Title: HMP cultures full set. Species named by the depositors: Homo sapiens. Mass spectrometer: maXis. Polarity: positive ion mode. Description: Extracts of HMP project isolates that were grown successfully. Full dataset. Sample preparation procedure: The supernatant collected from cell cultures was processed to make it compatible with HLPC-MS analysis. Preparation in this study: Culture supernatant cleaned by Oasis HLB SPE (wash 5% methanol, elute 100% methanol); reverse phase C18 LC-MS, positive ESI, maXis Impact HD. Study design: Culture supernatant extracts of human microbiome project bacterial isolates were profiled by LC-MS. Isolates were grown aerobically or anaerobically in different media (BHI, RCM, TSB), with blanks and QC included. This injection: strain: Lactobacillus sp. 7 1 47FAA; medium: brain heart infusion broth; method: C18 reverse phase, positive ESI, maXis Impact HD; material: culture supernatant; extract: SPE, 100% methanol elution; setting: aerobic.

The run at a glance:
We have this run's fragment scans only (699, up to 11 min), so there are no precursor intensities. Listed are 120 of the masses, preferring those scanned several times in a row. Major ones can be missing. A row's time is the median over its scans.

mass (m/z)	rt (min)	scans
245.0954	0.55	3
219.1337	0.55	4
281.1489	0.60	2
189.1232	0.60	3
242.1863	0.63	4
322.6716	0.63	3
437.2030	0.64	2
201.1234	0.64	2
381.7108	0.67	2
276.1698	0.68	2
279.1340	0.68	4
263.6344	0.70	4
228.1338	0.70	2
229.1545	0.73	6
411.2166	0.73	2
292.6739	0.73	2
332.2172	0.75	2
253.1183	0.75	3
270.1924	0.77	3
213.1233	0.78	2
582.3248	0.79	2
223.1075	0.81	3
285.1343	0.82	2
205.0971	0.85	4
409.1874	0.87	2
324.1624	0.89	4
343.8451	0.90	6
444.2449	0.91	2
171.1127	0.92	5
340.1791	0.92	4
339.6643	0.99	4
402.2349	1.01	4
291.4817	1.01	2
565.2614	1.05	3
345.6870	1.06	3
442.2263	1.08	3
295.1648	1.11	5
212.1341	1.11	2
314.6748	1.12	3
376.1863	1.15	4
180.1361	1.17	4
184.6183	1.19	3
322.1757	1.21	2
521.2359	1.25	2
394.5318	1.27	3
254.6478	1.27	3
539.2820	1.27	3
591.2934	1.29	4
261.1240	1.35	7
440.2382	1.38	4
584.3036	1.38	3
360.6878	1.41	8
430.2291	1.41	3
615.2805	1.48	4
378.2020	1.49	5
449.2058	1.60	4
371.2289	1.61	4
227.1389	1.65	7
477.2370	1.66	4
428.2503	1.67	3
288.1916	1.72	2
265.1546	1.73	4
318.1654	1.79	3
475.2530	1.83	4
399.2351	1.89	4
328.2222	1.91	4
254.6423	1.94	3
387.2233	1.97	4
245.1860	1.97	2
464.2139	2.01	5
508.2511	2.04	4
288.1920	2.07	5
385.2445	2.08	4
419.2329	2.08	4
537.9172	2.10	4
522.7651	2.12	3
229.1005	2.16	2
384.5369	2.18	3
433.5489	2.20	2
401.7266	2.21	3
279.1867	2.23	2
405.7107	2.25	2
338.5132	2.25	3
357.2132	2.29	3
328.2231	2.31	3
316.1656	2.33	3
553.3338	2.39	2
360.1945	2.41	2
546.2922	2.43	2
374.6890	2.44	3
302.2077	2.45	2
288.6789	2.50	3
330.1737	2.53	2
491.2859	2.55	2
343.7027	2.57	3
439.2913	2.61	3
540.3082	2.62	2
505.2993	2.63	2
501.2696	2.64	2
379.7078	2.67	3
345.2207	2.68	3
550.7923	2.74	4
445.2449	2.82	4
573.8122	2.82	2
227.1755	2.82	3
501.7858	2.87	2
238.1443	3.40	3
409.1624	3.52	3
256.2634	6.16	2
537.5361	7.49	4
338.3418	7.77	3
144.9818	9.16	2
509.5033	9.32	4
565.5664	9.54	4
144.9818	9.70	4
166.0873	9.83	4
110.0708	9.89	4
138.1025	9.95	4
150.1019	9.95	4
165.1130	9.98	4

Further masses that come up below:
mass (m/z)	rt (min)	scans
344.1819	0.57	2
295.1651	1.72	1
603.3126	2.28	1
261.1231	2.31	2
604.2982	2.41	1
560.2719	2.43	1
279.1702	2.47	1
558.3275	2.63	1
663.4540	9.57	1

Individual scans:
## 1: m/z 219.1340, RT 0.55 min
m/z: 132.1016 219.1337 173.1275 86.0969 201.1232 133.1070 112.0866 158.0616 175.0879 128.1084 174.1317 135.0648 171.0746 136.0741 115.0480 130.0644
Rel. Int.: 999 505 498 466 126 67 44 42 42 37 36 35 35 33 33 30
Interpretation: [M+H]+ of C9H18N2O4. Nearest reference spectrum Serylleucine, CC(C)CC(NC(=O)C(N)CO)C(=O)O; the fit is partial, so an isomer is as likely. Compound class: Organic acids and derivatives > Carboxylic acids and derivatives.
Annotated peaks:
- 86.0969 C5H12N+ (loss of C4H7NO4)
- 132.1016 C6H14NO2+ (loss of C3H5NO2)
- 173.1275 C8H17N2O2+ (loss of CH2O2)
- 201.1232 C9H17N2O3+ (loss of H2O)
- 219.1337 precursor

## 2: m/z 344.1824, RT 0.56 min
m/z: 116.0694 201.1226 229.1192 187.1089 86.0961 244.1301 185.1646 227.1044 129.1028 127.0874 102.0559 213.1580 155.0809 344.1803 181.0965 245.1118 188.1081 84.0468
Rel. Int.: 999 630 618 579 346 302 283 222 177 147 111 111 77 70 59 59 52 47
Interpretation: Tentatively Val-Glu-Pro, CC(C)C(N)C(=O)NC(CCC(=O)O)C(=O)N1CCCC1C(=O)O or a related isomer (C15H25N3O6, [M+H]+). Class: Carboxylic acids and derivatives.
Annotated peaks:
- 86.0961 C5H12N+
- 102.0559 C4H8NO2+
- 116.0694 C5H10NO2+
- 127.0874 C6H11N2O+
- 129.1028 C6H13N2O+
- 155.0809 C7H11N2O2+ (loss of C8H15NO4)
- 181.0965 C9H13N2O2+ (loss of C6H13NO4)
- 185.1646 C10H21N2O+ (loss of C5H5NO5)
- 187.1089 C11H13N3+•
- 201.1226 C9H17N2O3+ (loss of C6H9NO3)
- 213.1580 C11H21N2O2+ (loss of C4H5NO4)
- 227.1044 C13H13N3O+•
- 229.1192 C10H17N2O4+ (loss of C5H9NO2)
- 245.1118 C10H17N2O5+ (loss of C5H9NO)
- 344.1803 precursor

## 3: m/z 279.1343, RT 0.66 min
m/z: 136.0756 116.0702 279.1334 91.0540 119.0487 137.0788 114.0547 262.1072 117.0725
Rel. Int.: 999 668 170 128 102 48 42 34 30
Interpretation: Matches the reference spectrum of tyrosyl-proline. Formula C14H18N2O4, ion [M+H]+, structure NC(Cc1ccc(O)cc1)C(=O)N1CCCC1C(=O)O. Compound class: Organic acids and derivatives / Carboxylic acids and derivatives.
Annotated peaks:
- 91.0540 C7H7+ benzyl/tropylium
- 114.0547 C5H8NO2+ (loss of C9H11NO2)
- 116.0702 C5H10NO2+ (loss of C9H9NO2)
- 119.0487 C8H7O+ (loss of C6H12N2O3)
- 136.0756 C8H10NO+ tyrosine immonium
- 262.1072 C14H16NO4+ (loss of NH3)
- 279.1334 precursor

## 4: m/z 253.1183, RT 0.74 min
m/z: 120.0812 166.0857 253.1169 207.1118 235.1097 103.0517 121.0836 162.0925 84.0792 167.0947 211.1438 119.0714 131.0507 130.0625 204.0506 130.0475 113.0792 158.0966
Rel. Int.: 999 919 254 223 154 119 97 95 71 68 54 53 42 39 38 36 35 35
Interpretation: Tentatively Ser-phe, NC(CO)C(=O)NC(Cc1ccccc1)C(=O)O or a related isomer (C12H16N2O4, [M+H]+). This scan alone may not settle the call.
Candidates for C12H16N2O4 [M+H]+, with the chance of each:
- Ser-phe, NC(CO)C(=O)NC(Cc1ccccc1)C(=O)O, p=39%
- something else, p=61%
Annotated peaks:
- 166.0857 C9H12NO2+ (loss of C3H5NO2)
- 207.1118 C11H15N2O2+ (loss of CH2O2)
- 253.1169 precursor

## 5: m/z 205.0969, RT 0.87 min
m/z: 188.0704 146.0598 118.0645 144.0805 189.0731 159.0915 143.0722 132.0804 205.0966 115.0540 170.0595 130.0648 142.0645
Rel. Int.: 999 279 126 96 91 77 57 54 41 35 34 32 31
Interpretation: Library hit: Tryptophan; C11H12N2O2; [M+H]+; c12ccccc1[nH]cc2CC(N)C(=O)O. The spectrum does not separate it from O=C(O)CNCc1c[nH]c2ccccc12.
Annotated peaks:
- 115.0540 C9H7+ (loss of C2H6N2O2)
- 118.0645 C8H8N+ (loss of C3H5NO2)
- 130.0648 C9H8N+ (loss of C2H5NO2)
- 132.0804 C9H10N+ (loss of C2H3NO2)
- 142.0645 C10H8N+ (loss of CH5NO2)
- 144.0805 C10H10N+ (loss of CH3NO2)
- 146.0598 C9H8NO+ (loss of C2H5NO)
- 159.0915 C10H11N2+ (loss of CH2O2)
- 170.0595 C11H8NO+ (loss of H2O + NH3)
- 188.0704 C11H10NO2+ (loss of NH3)
- 205.0966 precursor

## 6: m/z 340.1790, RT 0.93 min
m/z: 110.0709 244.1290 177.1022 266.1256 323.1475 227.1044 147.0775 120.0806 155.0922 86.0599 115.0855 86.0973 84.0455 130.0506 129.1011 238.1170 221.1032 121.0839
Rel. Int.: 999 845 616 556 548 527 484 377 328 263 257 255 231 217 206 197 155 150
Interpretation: Tentatively Alogliptin, Cn1c(=O)cc(N2CCCC(N)C2)n(Cc2ccccc2C#N)c1=O or a related isomer (C18H21N5O2, [M+H]+). This scan alone may not settle the call.
Candidates for C18H21N5O2 [M+H]+, with the chance of each:
- Alogliptin, Cn1c(=O)cc(N2CCCC(N)C2)n(Cc2ccccc2C#N)c1=O, p=36%
- something else, p=64%
Annotated peaks:
- 86.0599 C4H8NO+
- 86.0973 C5H12N+
- 110.0709 C5H8N3+
- 115.0855 C5H11N2O+
- 129.1011 C6H13N2O+
- 147.0775 C8H9N3+•
- 155.0922 C6H11N4O+ (loss of C12H11NO)
- 177.1022 C10H13N2O+ (loss of C8H9N3O)
- 221.1032 C10H13N4O2+ (loss of C8H9N)
- 323.1475 C18H19N4O2+ (loss of NH3)

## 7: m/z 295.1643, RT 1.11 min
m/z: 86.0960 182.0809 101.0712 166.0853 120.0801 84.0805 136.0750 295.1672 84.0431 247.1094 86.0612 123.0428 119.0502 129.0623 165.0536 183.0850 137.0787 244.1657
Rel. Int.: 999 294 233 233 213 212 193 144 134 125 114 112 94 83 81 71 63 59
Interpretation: Tentatively H-Leu-Tyr-OH, CC(C)CC(N)C(=O)NC(Cc1ccc(O)cc1)C(=O)O or a related isomer (C15H22N2O4, [M+H]+). Class: Carboxylic acids and derivatives.
Annotated peaks:
- 84.0431 C4H6NO+
- 84.0805 C5H10N+
- 86.0960 C5H12N+
- 101.0712 C4H9N2O+ (loss of C11H14O3)
- 123.0428 C7H7O2+ (loss of C8H16N2O2)
- 136.0750 C8H10NO+ (loss of C7H13NO3)
- 165.0536 C9H9O3+ (loss of C6H14N2O)
- 166.0853 C9H12NO2+ (loss of C6H11NO2)
- 182.0809 C9H12NO3+ (loss of C6H11NO)
- 295.1672 precursor

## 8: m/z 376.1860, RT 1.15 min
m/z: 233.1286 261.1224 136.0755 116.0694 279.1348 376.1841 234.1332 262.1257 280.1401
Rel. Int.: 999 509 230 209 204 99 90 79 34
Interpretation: [M+H]+ of C19H25N3O5; probably Pro-Tyr-Pro, O=C(NC(Cc1ccc(O)cc1)C(=O)N1CCCC1C(=O)O)C1CCCN1 or a near isomer.
Annotated peaks:
- 116.0694 C5H10NO2+
- 136.0755 C8H10NO+
- 233.1286 C13H17N2O2+ (loss of C6H9NO3)
- 261.1224 C14H17N2O3+ (loss of C5H9NO2)
- 279.1348 C14H19N2O4+ (loss of C5H7NO)
- 376.1841 precursor

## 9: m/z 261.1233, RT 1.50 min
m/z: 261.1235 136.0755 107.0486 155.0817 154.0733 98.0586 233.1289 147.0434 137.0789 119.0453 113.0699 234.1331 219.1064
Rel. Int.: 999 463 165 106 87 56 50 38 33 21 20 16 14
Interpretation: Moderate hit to cyclo(tyrosyl-prolyl), C1(=O)C(Cc2ccc(O)cc2)N=C(O)C2CCCN12; C14H16N2O3 as [M+H]+. The formula is firmer than the structure. (Organic acids and derivatives / Carboxylic acids and derivatives).
Annotated peaks:
- 98.0586 C5H8NO+ (loss of C9H9NO2)
- 107.0486 C7H7O+ (loss of C7H10N2O2)
- 113.0699 C5H9N2O+ (loss of C9H8O2)
- 119.0453 C3H7N2O3+ (loss of C11H10)
- 136.0755 C8H10NO+ (loss of C6H7NO2)
- 147.0434 C9H7O2+ (loss of C5H10N2O)
- 154.0733 C7H10N2O2+•
- 155.0817 C7H11N2O2+ (loss of C7H6O)
- 233.1289 C13H17N2O2+ (loss of CO)
- 261.1235 precursor

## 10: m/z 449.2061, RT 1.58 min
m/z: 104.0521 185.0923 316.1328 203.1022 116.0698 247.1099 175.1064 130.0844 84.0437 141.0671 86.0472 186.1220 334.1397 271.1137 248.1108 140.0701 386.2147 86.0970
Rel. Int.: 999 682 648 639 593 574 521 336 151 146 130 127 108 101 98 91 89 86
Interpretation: [M+H]+ of C18H32N4O7S; probably CSCCC(NC(=O)C(NC(=O)C(N)C(C)O)C(C)O)C(=O)N1CCCC1C(=O)O or a near isomer. Class: Carboxylic acids and derivatives.
Annotated peaks:
- 84.0437 C4H6NO+
- 86.0970 C5H12N+
- 104.0521 C4H10NS+
- 116.0698 C5H10NO2+
- 140.0701 C7H10NO2+
- 175.1064 C7H15N2O3+
- 185.0923 C8H13N2O3+
- 186.1220 C8H16N3O2+
- 203.1022 C8H15N2O4+
- 247.1099 C10H19N2O3S+
- 316.1328 C13H22N3O4S+ (loss of C5H11NO3)

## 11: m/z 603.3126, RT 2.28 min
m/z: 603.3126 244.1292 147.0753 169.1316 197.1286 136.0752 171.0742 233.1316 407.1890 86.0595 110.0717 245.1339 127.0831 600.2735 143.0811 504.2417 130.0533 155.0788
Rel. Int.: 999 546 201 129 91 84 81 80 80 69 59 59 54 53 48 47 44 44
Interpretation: [M+H]+ of C29H42N6O8; probably CC(C)C(N)C(=O)N1CCCC1C(=O)NC(Cc1ccc(O)cc1)C(=O)N1CCCC1C(=O)NC(CCC(N)=O)C(=O)O or a near isomer. Class: Polypeptides.
Annotated peaks:
- 86.0595 C4H8NO+
- 110.0717 C5H8N3+
- 136.0752 C8H10NO+
- 143.0811 C6H11N2O2+
- 147.0753 C5H11N2O3+
- 171.0742 C5H9N5O2+•
- 197.1286 C10H17N2O2+
- 233.1316 C18H17+
- 244.1292 C10H18N3O4+
- 504.2417 C24H34N5O7+ (loss of C5H9NO)
- 603.3126 precursor

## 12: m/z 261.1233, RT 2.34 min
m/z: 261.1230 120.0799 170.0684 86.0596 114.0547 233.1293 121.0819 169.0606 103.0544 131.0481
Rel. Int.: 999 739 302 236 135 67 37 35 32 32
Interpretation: Formula C14H16N2O3, ion [M+H]+. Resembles cyclo(Phe-4-Hyp) (O=C1NC(Cc2ccccc2)C(=O)N2CC(O)CC12) but not peak for peak; possibly an isomer.
Annotated peaks:
- 103.0544 C8H7+ (loss of C6H10N2O3)
- 114.0547 C5H8NO2+ (loss of C9H9NO)
- 131.0481 C9H7O+ (loss of C5H10N2O2)
- 170.0684 C7H10N2O3+•
- 233.1293 C13H17N2O2+ (loss of CO)
- 261.1230 precursor

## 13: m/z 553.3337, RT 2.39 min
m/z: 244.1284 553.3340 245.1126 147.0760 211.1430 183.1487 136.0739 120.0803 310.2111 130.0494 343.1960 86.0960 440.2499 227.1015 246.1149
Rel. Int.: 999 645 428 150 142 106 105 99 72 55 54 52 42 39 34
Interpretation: Tentatively CC(C)CC(N)C(=O)N1CCCC1C(=O)NC(C(=O)N1CCCC1C(=O)NC(CCC(N)=O)C(=O)O)C(C)C or a related isomer (C26H44N6O7, [M+H]+).
Annotated peaks:
- 86.0960 C5H12N+
- 130.0494 C5H8NO3+
- 147.0760 C5H11N2O3+
- 183.1487 C10H19N2O+
- 211.1430 C11H19N2O2+
- 244.1284 C10H18N3O4+
- 310.2111 C16H28N3O3+
- 343.1960 C15H27N4O5+
- 553.3340 precursor

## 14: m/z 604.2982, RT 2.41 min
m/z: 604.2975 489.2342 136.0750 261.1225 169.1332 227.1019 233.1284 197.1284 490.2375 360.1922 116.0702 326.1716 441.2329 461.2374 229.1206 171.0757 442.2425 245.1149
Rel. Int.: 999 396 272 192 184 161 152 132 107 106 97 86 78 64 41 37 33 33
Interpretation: [M+H]+ of C29H41N5O9; probably beta-casochemotide-1, CC(C)C(NC(=O)C1CCCN1C(=O)C(N)Cc1ccc(O)cc1)C(=O)NC(CCC(=O)O)C(=O)N1CCCC1C(=O)O or a near isomer. Class: Polypeptides.
Annotated peaks:
- 116.0702 C5H10NO2+
- 136.0750 C8H10NO+
- 169.1332 C9H17N2O+
- 171.0757 C7H11N2O3+
- 197.1284 C10H17N2O2+
- 227.1019 C10H15N2O4+
- 233.1284 C13H17N2O2+
- 261.1225 C14H17N2O3+
- 441.2329 C20H33N4O7+ (loss of C9H9NO2)
- 461.2374 C23H33N4O6+ (loss of C6H9NO3)
- 489.2342 C24H33N4O7+ (loss of C5H9NO2)
- 604.2975 precursor

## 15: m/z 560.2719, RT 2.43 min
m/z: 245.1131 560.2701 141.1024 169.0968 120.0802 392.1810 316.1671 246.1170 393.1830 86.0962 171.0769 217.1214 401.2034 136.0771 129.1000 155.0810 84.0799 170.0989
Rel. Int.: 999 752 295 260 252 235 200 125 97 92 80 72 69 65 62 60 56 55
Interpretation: [M+H]+ of C27H37N5O8; probably CC(N)C(=O)N1CCCC1C(=O)NC(Cc1ccccc1)C(=O)N1CCCC1C(=O)NC(CCC(=O)O)C(=O)O or a near isomer.
Annotated peaks:
- 84.0799 C5H10N+
- 86.0962 C5H12N+
- 141.1024 C7H13N2O+
- 155.0810 C7H11N2O2+
- 169.0968 C8H13N2O2+
- 171.0769 C7H11N2O3+
- 217.1214 C14H17O2+
- 245.1131 C10H17N2O5+
- 392.1810 C19H26N3O6+ (loss of C8H12N2O2)
- 560.2701 precursor

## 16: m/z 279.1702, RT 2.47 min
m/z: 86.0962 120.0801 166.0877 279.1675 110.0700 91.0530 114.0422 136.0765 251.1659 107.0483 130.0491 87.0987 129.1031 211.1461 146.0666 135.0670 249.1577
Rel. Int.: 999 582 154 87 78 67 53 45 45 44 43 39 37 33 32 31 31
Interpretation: Level 3: C15H22N2O3 | [M+H]+ | H-Leu-Phe-OH or isomer | CC(C)CC(N)C(=O)NC(Cc1ccccc1)C(=O)O.
Annotated peaks:
- 86.0962 C5H12N+ (loss of C10H11NO3)
- 129.1031 C6H13N2O+ (loss of C9H10O2)
- 136.0765 C8H10NO+ (loss of C7H13NO2)
- 279.1675 precursor

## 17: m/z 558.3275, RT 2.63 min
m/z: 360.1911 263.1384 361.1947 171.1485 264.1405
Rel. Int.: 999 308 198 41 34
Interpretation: [M+H]+ of C29H43N5O6; probably CC(C)C(N)C(=O)NC(C(=O)N1CCCC1C(=O)N1CCCC1C(=O)NC(Cc1ccccc1)C(=O)O)C(C)C or a near isomer. Class: Polypeptides.
Annotated peaks:
- 171.1485 C9H19N2O+
- 263.1384 C14H19N2O3+
- 360.1911 C19H26N3O4+ (loss of C10H18N2O2)

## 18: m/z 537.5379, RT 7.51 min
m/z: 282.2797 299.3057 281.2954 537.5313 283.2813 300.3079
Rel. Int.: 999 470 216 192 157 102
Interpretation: Tentatively N-[2-(hexadecanoylamino)ethyl]hexadecanamide, CCCCCCCCCCCCCCCC(=O)NCCNC(=O)CCCCCCCCCCCCCCC or a related isomer (C34H68N2O2, [M+H]+).
Annotated peaks:
- 281.2954 C18H37N2+
- 282.2797 C18H36NO+
- 299.3057 C18H39N2O+
- 537.5313 precursor

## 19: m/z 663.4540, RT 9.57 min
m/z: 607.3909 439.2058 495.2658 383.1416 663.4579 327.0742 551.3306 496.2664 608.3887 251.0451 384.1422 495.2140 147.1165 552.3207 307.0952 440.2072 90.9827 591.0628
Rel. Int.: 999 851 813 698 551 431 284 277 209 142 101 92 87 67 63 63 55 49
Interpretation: [M+H]+ of C42H63O4P, probably Tris(2,4-di-tert-butylphenyl)phosphate, CC(C)(C)c1ccc(OP(=O)(Oc2ccc(C(C)(C)C)cc2C(C)(C)C)Oc2ccc(C(C)(C)C)cc2C(C)(C)C)c(C(C)(C)C)c1. Class: Organic phosphoric acids and derivatives.
Candidates for C42H63O4P [M+H]+, with the chance of each:
- Tris(2,4-di-tert-butylphenyl)phosphate, CC(C)(C)c1ccc(OP(=O)(Oc2ccc(C(C)(C)C)cc2C(C)(C)C)Oc2ccc(C(C)(C)C)cc2C(C)(C)C)c(C(C)(C)C)c1, p=80%
- something else, p=20%
Annotated peaks:
- 147.1165 C11H15+
- 251.0451 C12H12O4P+
- 383.1416 C22H24O4P+
- 495.2658 C30H40O4P+ (loss of C12H24)
- 551.3306 C34H48O4P+ (loss of C8H16)
- 607.3909 C38H56O4P+ (loss of C4H8)
- 663.4579 precursor

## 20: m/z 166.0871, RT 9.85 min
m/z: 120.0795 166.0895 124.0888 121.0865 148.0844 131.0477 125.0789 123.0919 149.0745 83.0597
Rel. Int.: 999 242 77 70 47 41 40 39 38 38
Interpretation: [M+H]+ of C9H11NO2, probably Phenylalanine, NC(Cc1ccccc1)C(=O)O. Class: Carboxylic acids and derivatives.
Candidates for C9H11NO2 [M+H]+, with the chance of each:
- Phenylalanine, NC(Cc1ccccc1)C(=O)O, p=88%
- something else, p=12%
Annotated peaks:
- 131.0477 C9H7O+ (loss of H2O + NH3)

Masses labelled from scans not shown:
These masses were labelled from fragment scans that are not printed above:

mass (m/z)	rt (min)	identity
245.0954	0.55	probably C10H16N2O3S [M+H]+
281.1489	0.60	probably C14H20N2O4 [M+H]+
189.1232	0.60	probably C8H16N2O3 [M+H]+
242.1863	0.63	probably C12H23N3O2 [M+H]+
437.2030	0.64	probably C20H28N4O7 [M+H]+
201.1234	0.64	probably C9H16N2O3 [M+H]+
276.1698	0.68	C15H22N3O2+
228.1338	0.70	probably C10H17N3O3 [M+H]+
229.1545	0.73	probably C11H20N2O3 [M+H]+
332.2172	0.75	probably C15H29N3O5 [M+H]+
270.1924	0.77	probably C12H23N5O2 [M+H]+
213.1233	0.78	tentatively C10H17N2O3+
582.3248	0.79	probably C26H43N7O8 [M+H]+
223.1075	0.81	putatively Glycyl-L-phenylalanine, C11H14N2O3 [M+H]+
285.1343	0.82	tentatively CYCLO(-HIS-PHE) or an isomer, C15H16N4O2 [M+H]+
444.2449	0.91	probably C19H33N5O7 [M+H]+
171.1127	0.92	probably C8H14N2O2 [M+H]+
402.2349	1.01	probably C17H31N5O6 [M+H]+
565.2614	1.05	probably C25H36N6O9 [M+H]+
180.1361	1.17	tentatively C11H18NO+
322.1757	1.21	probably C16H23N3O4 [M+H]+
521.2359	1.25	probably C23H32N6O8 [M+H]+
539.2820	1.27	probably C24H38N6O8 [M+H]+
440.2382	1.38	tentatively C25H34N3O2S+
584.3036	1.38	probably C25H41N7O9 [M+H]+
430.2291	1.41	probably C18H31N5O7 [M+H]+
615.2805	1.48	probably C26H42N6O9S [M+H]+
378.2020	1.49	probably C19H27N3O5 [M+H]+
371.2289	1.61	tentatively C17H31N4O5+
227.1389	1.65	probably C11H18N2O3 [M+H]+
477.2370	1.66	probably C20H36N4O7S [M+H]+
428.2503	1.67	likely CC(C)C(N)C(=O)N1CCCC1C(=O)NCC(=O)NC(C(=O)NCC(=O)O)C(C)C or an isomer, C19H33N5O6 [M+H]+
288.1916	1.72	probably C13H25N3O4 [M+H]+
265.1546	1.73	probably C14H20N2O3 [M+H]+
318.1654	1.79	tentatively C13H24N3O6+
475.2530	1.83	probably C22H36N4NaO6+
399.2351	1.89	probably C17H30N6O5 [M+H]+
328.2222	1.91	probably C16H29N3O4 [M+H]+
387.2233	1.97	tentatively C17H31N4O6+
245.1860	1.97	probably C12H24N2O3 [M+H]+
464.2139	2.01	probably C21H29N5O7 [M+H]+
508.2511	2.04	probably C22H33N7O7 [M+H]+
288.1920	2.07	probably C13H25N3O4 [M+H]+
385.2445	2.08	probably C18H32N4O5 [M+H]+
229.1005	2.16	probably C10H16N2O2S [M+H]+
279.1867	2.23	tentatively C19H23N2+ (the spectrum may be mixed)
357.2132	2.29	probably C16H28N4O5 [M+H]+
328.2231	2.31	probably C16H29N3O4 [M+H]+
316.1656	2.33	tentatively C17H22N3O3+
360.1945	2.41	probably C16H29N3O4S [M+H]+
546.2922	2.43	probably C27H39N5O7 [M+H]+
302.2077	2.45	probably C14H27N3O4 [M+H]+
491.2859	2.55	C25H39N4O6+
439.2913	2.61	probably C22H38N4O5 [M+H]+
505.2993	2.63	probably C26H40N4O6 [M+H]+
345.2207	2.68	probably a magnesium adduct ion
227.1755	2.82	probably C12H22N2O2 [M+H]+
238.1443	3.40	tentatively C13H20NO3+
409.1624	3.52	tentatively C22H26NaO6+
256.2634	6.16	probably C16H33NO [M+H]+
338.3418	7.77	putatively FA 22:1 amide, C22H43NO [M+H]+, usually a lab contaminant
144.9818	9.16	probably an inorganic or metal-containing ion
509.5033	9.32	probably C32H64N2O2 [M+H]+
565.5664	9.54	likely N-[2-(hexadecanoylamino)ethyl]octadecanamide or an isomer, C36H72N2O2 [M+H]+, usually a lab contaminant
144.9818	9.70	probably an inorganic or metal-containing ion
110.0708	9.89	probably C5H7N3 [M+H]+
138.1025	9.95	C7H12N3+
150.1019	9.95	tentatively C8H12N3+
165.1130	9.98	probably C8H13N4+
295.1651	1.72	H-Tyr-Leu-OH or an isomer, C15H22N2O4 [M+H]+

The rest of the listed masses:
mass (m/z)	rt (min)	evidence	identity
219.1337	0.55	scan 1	tentatively Serylleucine or an isomer, C9H18N2O4 [M+H]+
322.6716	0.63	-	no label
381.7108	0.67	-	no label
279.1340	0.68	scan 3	putatively tyrosyl-proline, C14H18N2O4 [M+H]+
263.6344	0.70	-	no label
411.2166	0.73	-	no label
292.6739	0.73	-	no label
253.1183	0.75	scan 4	tentatively Ser-phe or an isomer, C12H16N2O4 [M+H]+
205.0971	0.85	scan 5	putatively Tryptophan or an isomer, C11H12N2O2 [M+H]+
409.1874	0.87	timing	probably [2M+H]+ of the molecule that gives 205.0971 (putatively Tryptophan or an isomer)
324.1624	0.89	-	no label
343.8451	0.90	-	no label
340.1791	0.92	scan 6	tentatively Alogliptin or an isomer, C18H21N5O2 [M+H]+
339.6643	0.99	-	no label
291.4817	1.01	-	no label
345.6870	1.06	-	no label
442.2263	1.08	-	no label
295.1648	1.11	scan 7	tentatively H-Leu-Tyr-OH or an isomer, C15H22N2O4 [M+H]+
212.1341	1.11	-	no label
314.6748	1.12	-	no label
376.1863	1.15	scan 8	likely Pro-Tyr-Pro or an isomer, C19H25N3O5 [M+H]+
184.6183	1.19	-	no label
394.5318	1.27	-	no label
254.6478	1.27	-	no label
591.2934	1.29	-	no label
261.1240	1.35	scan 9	tentatively cyclo(tyrosyl-prolyl) or an isomer, C14H16N2O3 [M+H]+
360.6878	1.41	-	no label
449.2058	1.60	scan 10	likely CSCCC(NC(=O)C(NC(=O)C(N)C(C)O)C(C)O)C(=O)N1CCCC1C(=O)O or an isomer, C18H32N4O7S [M+H]+
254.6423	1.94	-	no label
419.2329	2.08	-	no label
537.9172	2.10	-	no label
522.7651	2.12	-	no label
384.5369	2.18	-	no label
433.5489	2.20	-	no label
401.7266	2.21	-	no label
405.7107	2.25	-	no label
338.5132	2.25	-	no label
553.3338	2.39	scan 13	tentatively CC(C)CC(N)C(=O)N1CCCC1C(=O)NC(C(=O)N1CCCC1C(=O)NC(CCC(N)=O)C(=O)O)C(C)C or an isomer, C26H44N6O7 [M+H]+
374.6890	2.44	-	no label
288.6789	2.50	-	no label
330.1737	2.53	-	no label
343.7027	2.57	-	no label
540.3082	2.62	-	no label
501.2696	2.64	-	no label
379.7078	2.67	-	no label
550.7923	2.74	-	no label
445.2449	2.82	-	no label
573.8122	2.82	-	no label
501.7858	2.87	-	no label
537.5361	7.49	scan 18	tentatively N-[2-(hexadecanoylamino)ethyl]hexadecanamide or an isomer, C34H68N2O2 [M+H]+, usually a lab contaminant
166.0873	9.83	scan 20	likely Phenylalanine, C9H11NO2 [M+H]+
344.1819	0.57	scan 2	tentatively Val-Glu-Pro or an isomer, C15H25N3O6 [M+H]+
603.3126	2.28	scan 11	likely CC(C)C(N)C(=O)N1CCCC1C(=O)NC(Cc1ccc(O)cc1)C(=O)N1CCCC1C(=O)NC(CCC(N)=O)C(=O)O or an isomer, C29H42N6O8 [M+H]+
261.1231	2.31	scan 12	tentatively cyclo(Phe-4-Hyp) or an isomer, C14H16N2O3 [M+H]+
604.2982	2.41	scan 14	likely beta-casochemotide-1 or an isomer, C29H41N5O9 [M+H]+
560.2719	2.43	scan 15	likely CC(N)C(=O)N1CCCC1C(=O)NC(Cc1ccccc1)C(=O)N1CCCC1C(=O)NC(CCC(=O)O)C(=O)O or an isomer, C27H37N5O8 [M+H]+
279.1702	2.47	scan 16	tentatively H-Leu-Phe-OH or an isomer, C15H22N2O3 [M+H]+
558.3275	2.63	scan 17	likely CC(C)C(N)C(=O)NC(C(=O)N1CCCC1C(=O)N1CCCC1C(=O)NC(Cc1ccccc1)C(=O)O)C(C)C or an isomer, C29H43N5O6 [M+H]+
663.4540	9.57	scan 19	likely Tris(2,4-di-tert-butylphenyl)phosphate, C42H63O4P [M+H]+, usually a lab contaminant

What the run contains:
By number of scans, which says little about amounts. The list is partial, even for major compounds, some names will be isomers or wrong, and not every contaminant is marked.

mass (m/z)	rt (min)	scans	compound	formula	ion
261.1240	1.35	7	tentatively cyclo(tyrosyl-prolyl) or an isomer	C14H16N2O3	[M+H]+
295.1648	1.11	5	tentatively H-Leu-Tyr-OH or an isomer	C15H22N2O4	[M+H]+
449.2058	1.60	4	likely CSCCC(NC(=O)C(NC(=O)C(N)C(C)O)C(C)O)C(=O)N1CCCC1C(=O)O or an isomer	C18H32N4O7S	[M+H]+
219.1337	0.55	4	tentatively Serylleucine or an isomer	C9H18N2O4	[M+H]+
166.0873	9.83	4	likely Phenylalanine	C9H11NO2	[M+H]+
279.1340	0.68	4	putatively tyrosyl-proline	C14H18N2O4	[M+H]+
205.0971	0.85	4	putatively Tryptophan or an isomer	C11H12N2O2	[M+H]+
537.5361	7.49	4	tentatively N-[2-(hexadecanoylamino)ethyl]hexadecanamide or an isomer, usually a lab contaminant	C34H68N2O2	[M+H]+
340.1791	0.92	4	tentatively Alogliptin or an isomer	C18H21N5O2	[M+H]+
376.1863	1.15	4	likely Pro-Tyr-Pro or an isomer	C19H25N3O5	[M+H]+
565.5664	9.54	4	likely N-[2-(hexadecanoylamino)ethyl]octadecanamide or an isomer, usually a lab contaminant	C36H72N2O2	[M+H]+
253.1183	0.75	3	tentatively Ser-phe or an isomer	C12H16N2O4	[M+H]+
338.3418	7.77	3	putatively FA 22:1 amide, usually a lab contaminant	C22H43NO	[M+H]+
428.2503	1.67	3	likely CC(C)C(N)C(=O)N1CCCC1C(=O)NCC(=O)NC(C(=O)NCC(=O)O)C(C)C or an isomer	C19H33N5O6	[M+H]+
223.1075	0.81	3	putatively Glycyl-L-phenylalanine	C11H14N2O3	[M+H]+
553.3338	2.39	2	tentatively CC(C)CC(N)C(=O)N1CCCC1C(=O)NC(C(=O)N1CCCC1C(=O)NC(CCC(N)=O)C(=O)O)C(C)C or an isomer	C26H44N6O7	[M+H]+
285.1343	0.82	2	tentatively CYCLO(-HIS-PHE) or an isomer	C15H16N4O2	[M+H]+
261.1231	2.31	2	tentatively cyclo(Phe-4-Hyp) or an isomer	C14H16N2O3	[M+H]+
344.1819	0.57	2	tentatively Val-Glu-Pro or an isomer	C15H25N3O6	[M+H]+
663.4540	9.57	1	likely Tris(2,4-di-tert-butylphenyl)phosphate, usually a lab contaminant	C42H63O4P	[M+H]+
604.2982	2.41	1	likely beta-casochemotide-1 or an isomer	C29H41N5O9	[M+H]+
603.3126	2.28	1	likely CC(C)C(N)C(=O)N1CCCC1C(=O)NC(Cc1ccc(O)cc1)C(=O)N1CCCC1C(=O)NC(CCC(N)=O)C(=O)O or an isomer	C29H42N6O8	[M+H]+
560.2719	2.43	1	likely CC(N)C(=O)N1CCCC1C(=O)NC(Cc1ccccc1)C(=O)N1CCCC1C(=O)NC(CCC(=O)O)C(=O)O or an isomer	C27H37N5O8	[M+H]+
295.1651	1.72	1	H-Tyr-Leu-OH or an isomer	C15H22N2O4	[M+H]+
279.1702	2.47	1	tentatively H-Leu-Phe-OH or an isomer	C15H22N2O3	[M+H]+
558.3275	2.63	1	likely CC(C)C(N)C(=O)NC(C(=O)N1CCCC1C(=O)N1CCCC1C(=O)NC(Cc1ccccc1)C(=O)O)C(C)C or an isomer	C29H43N5O6	[M+H]+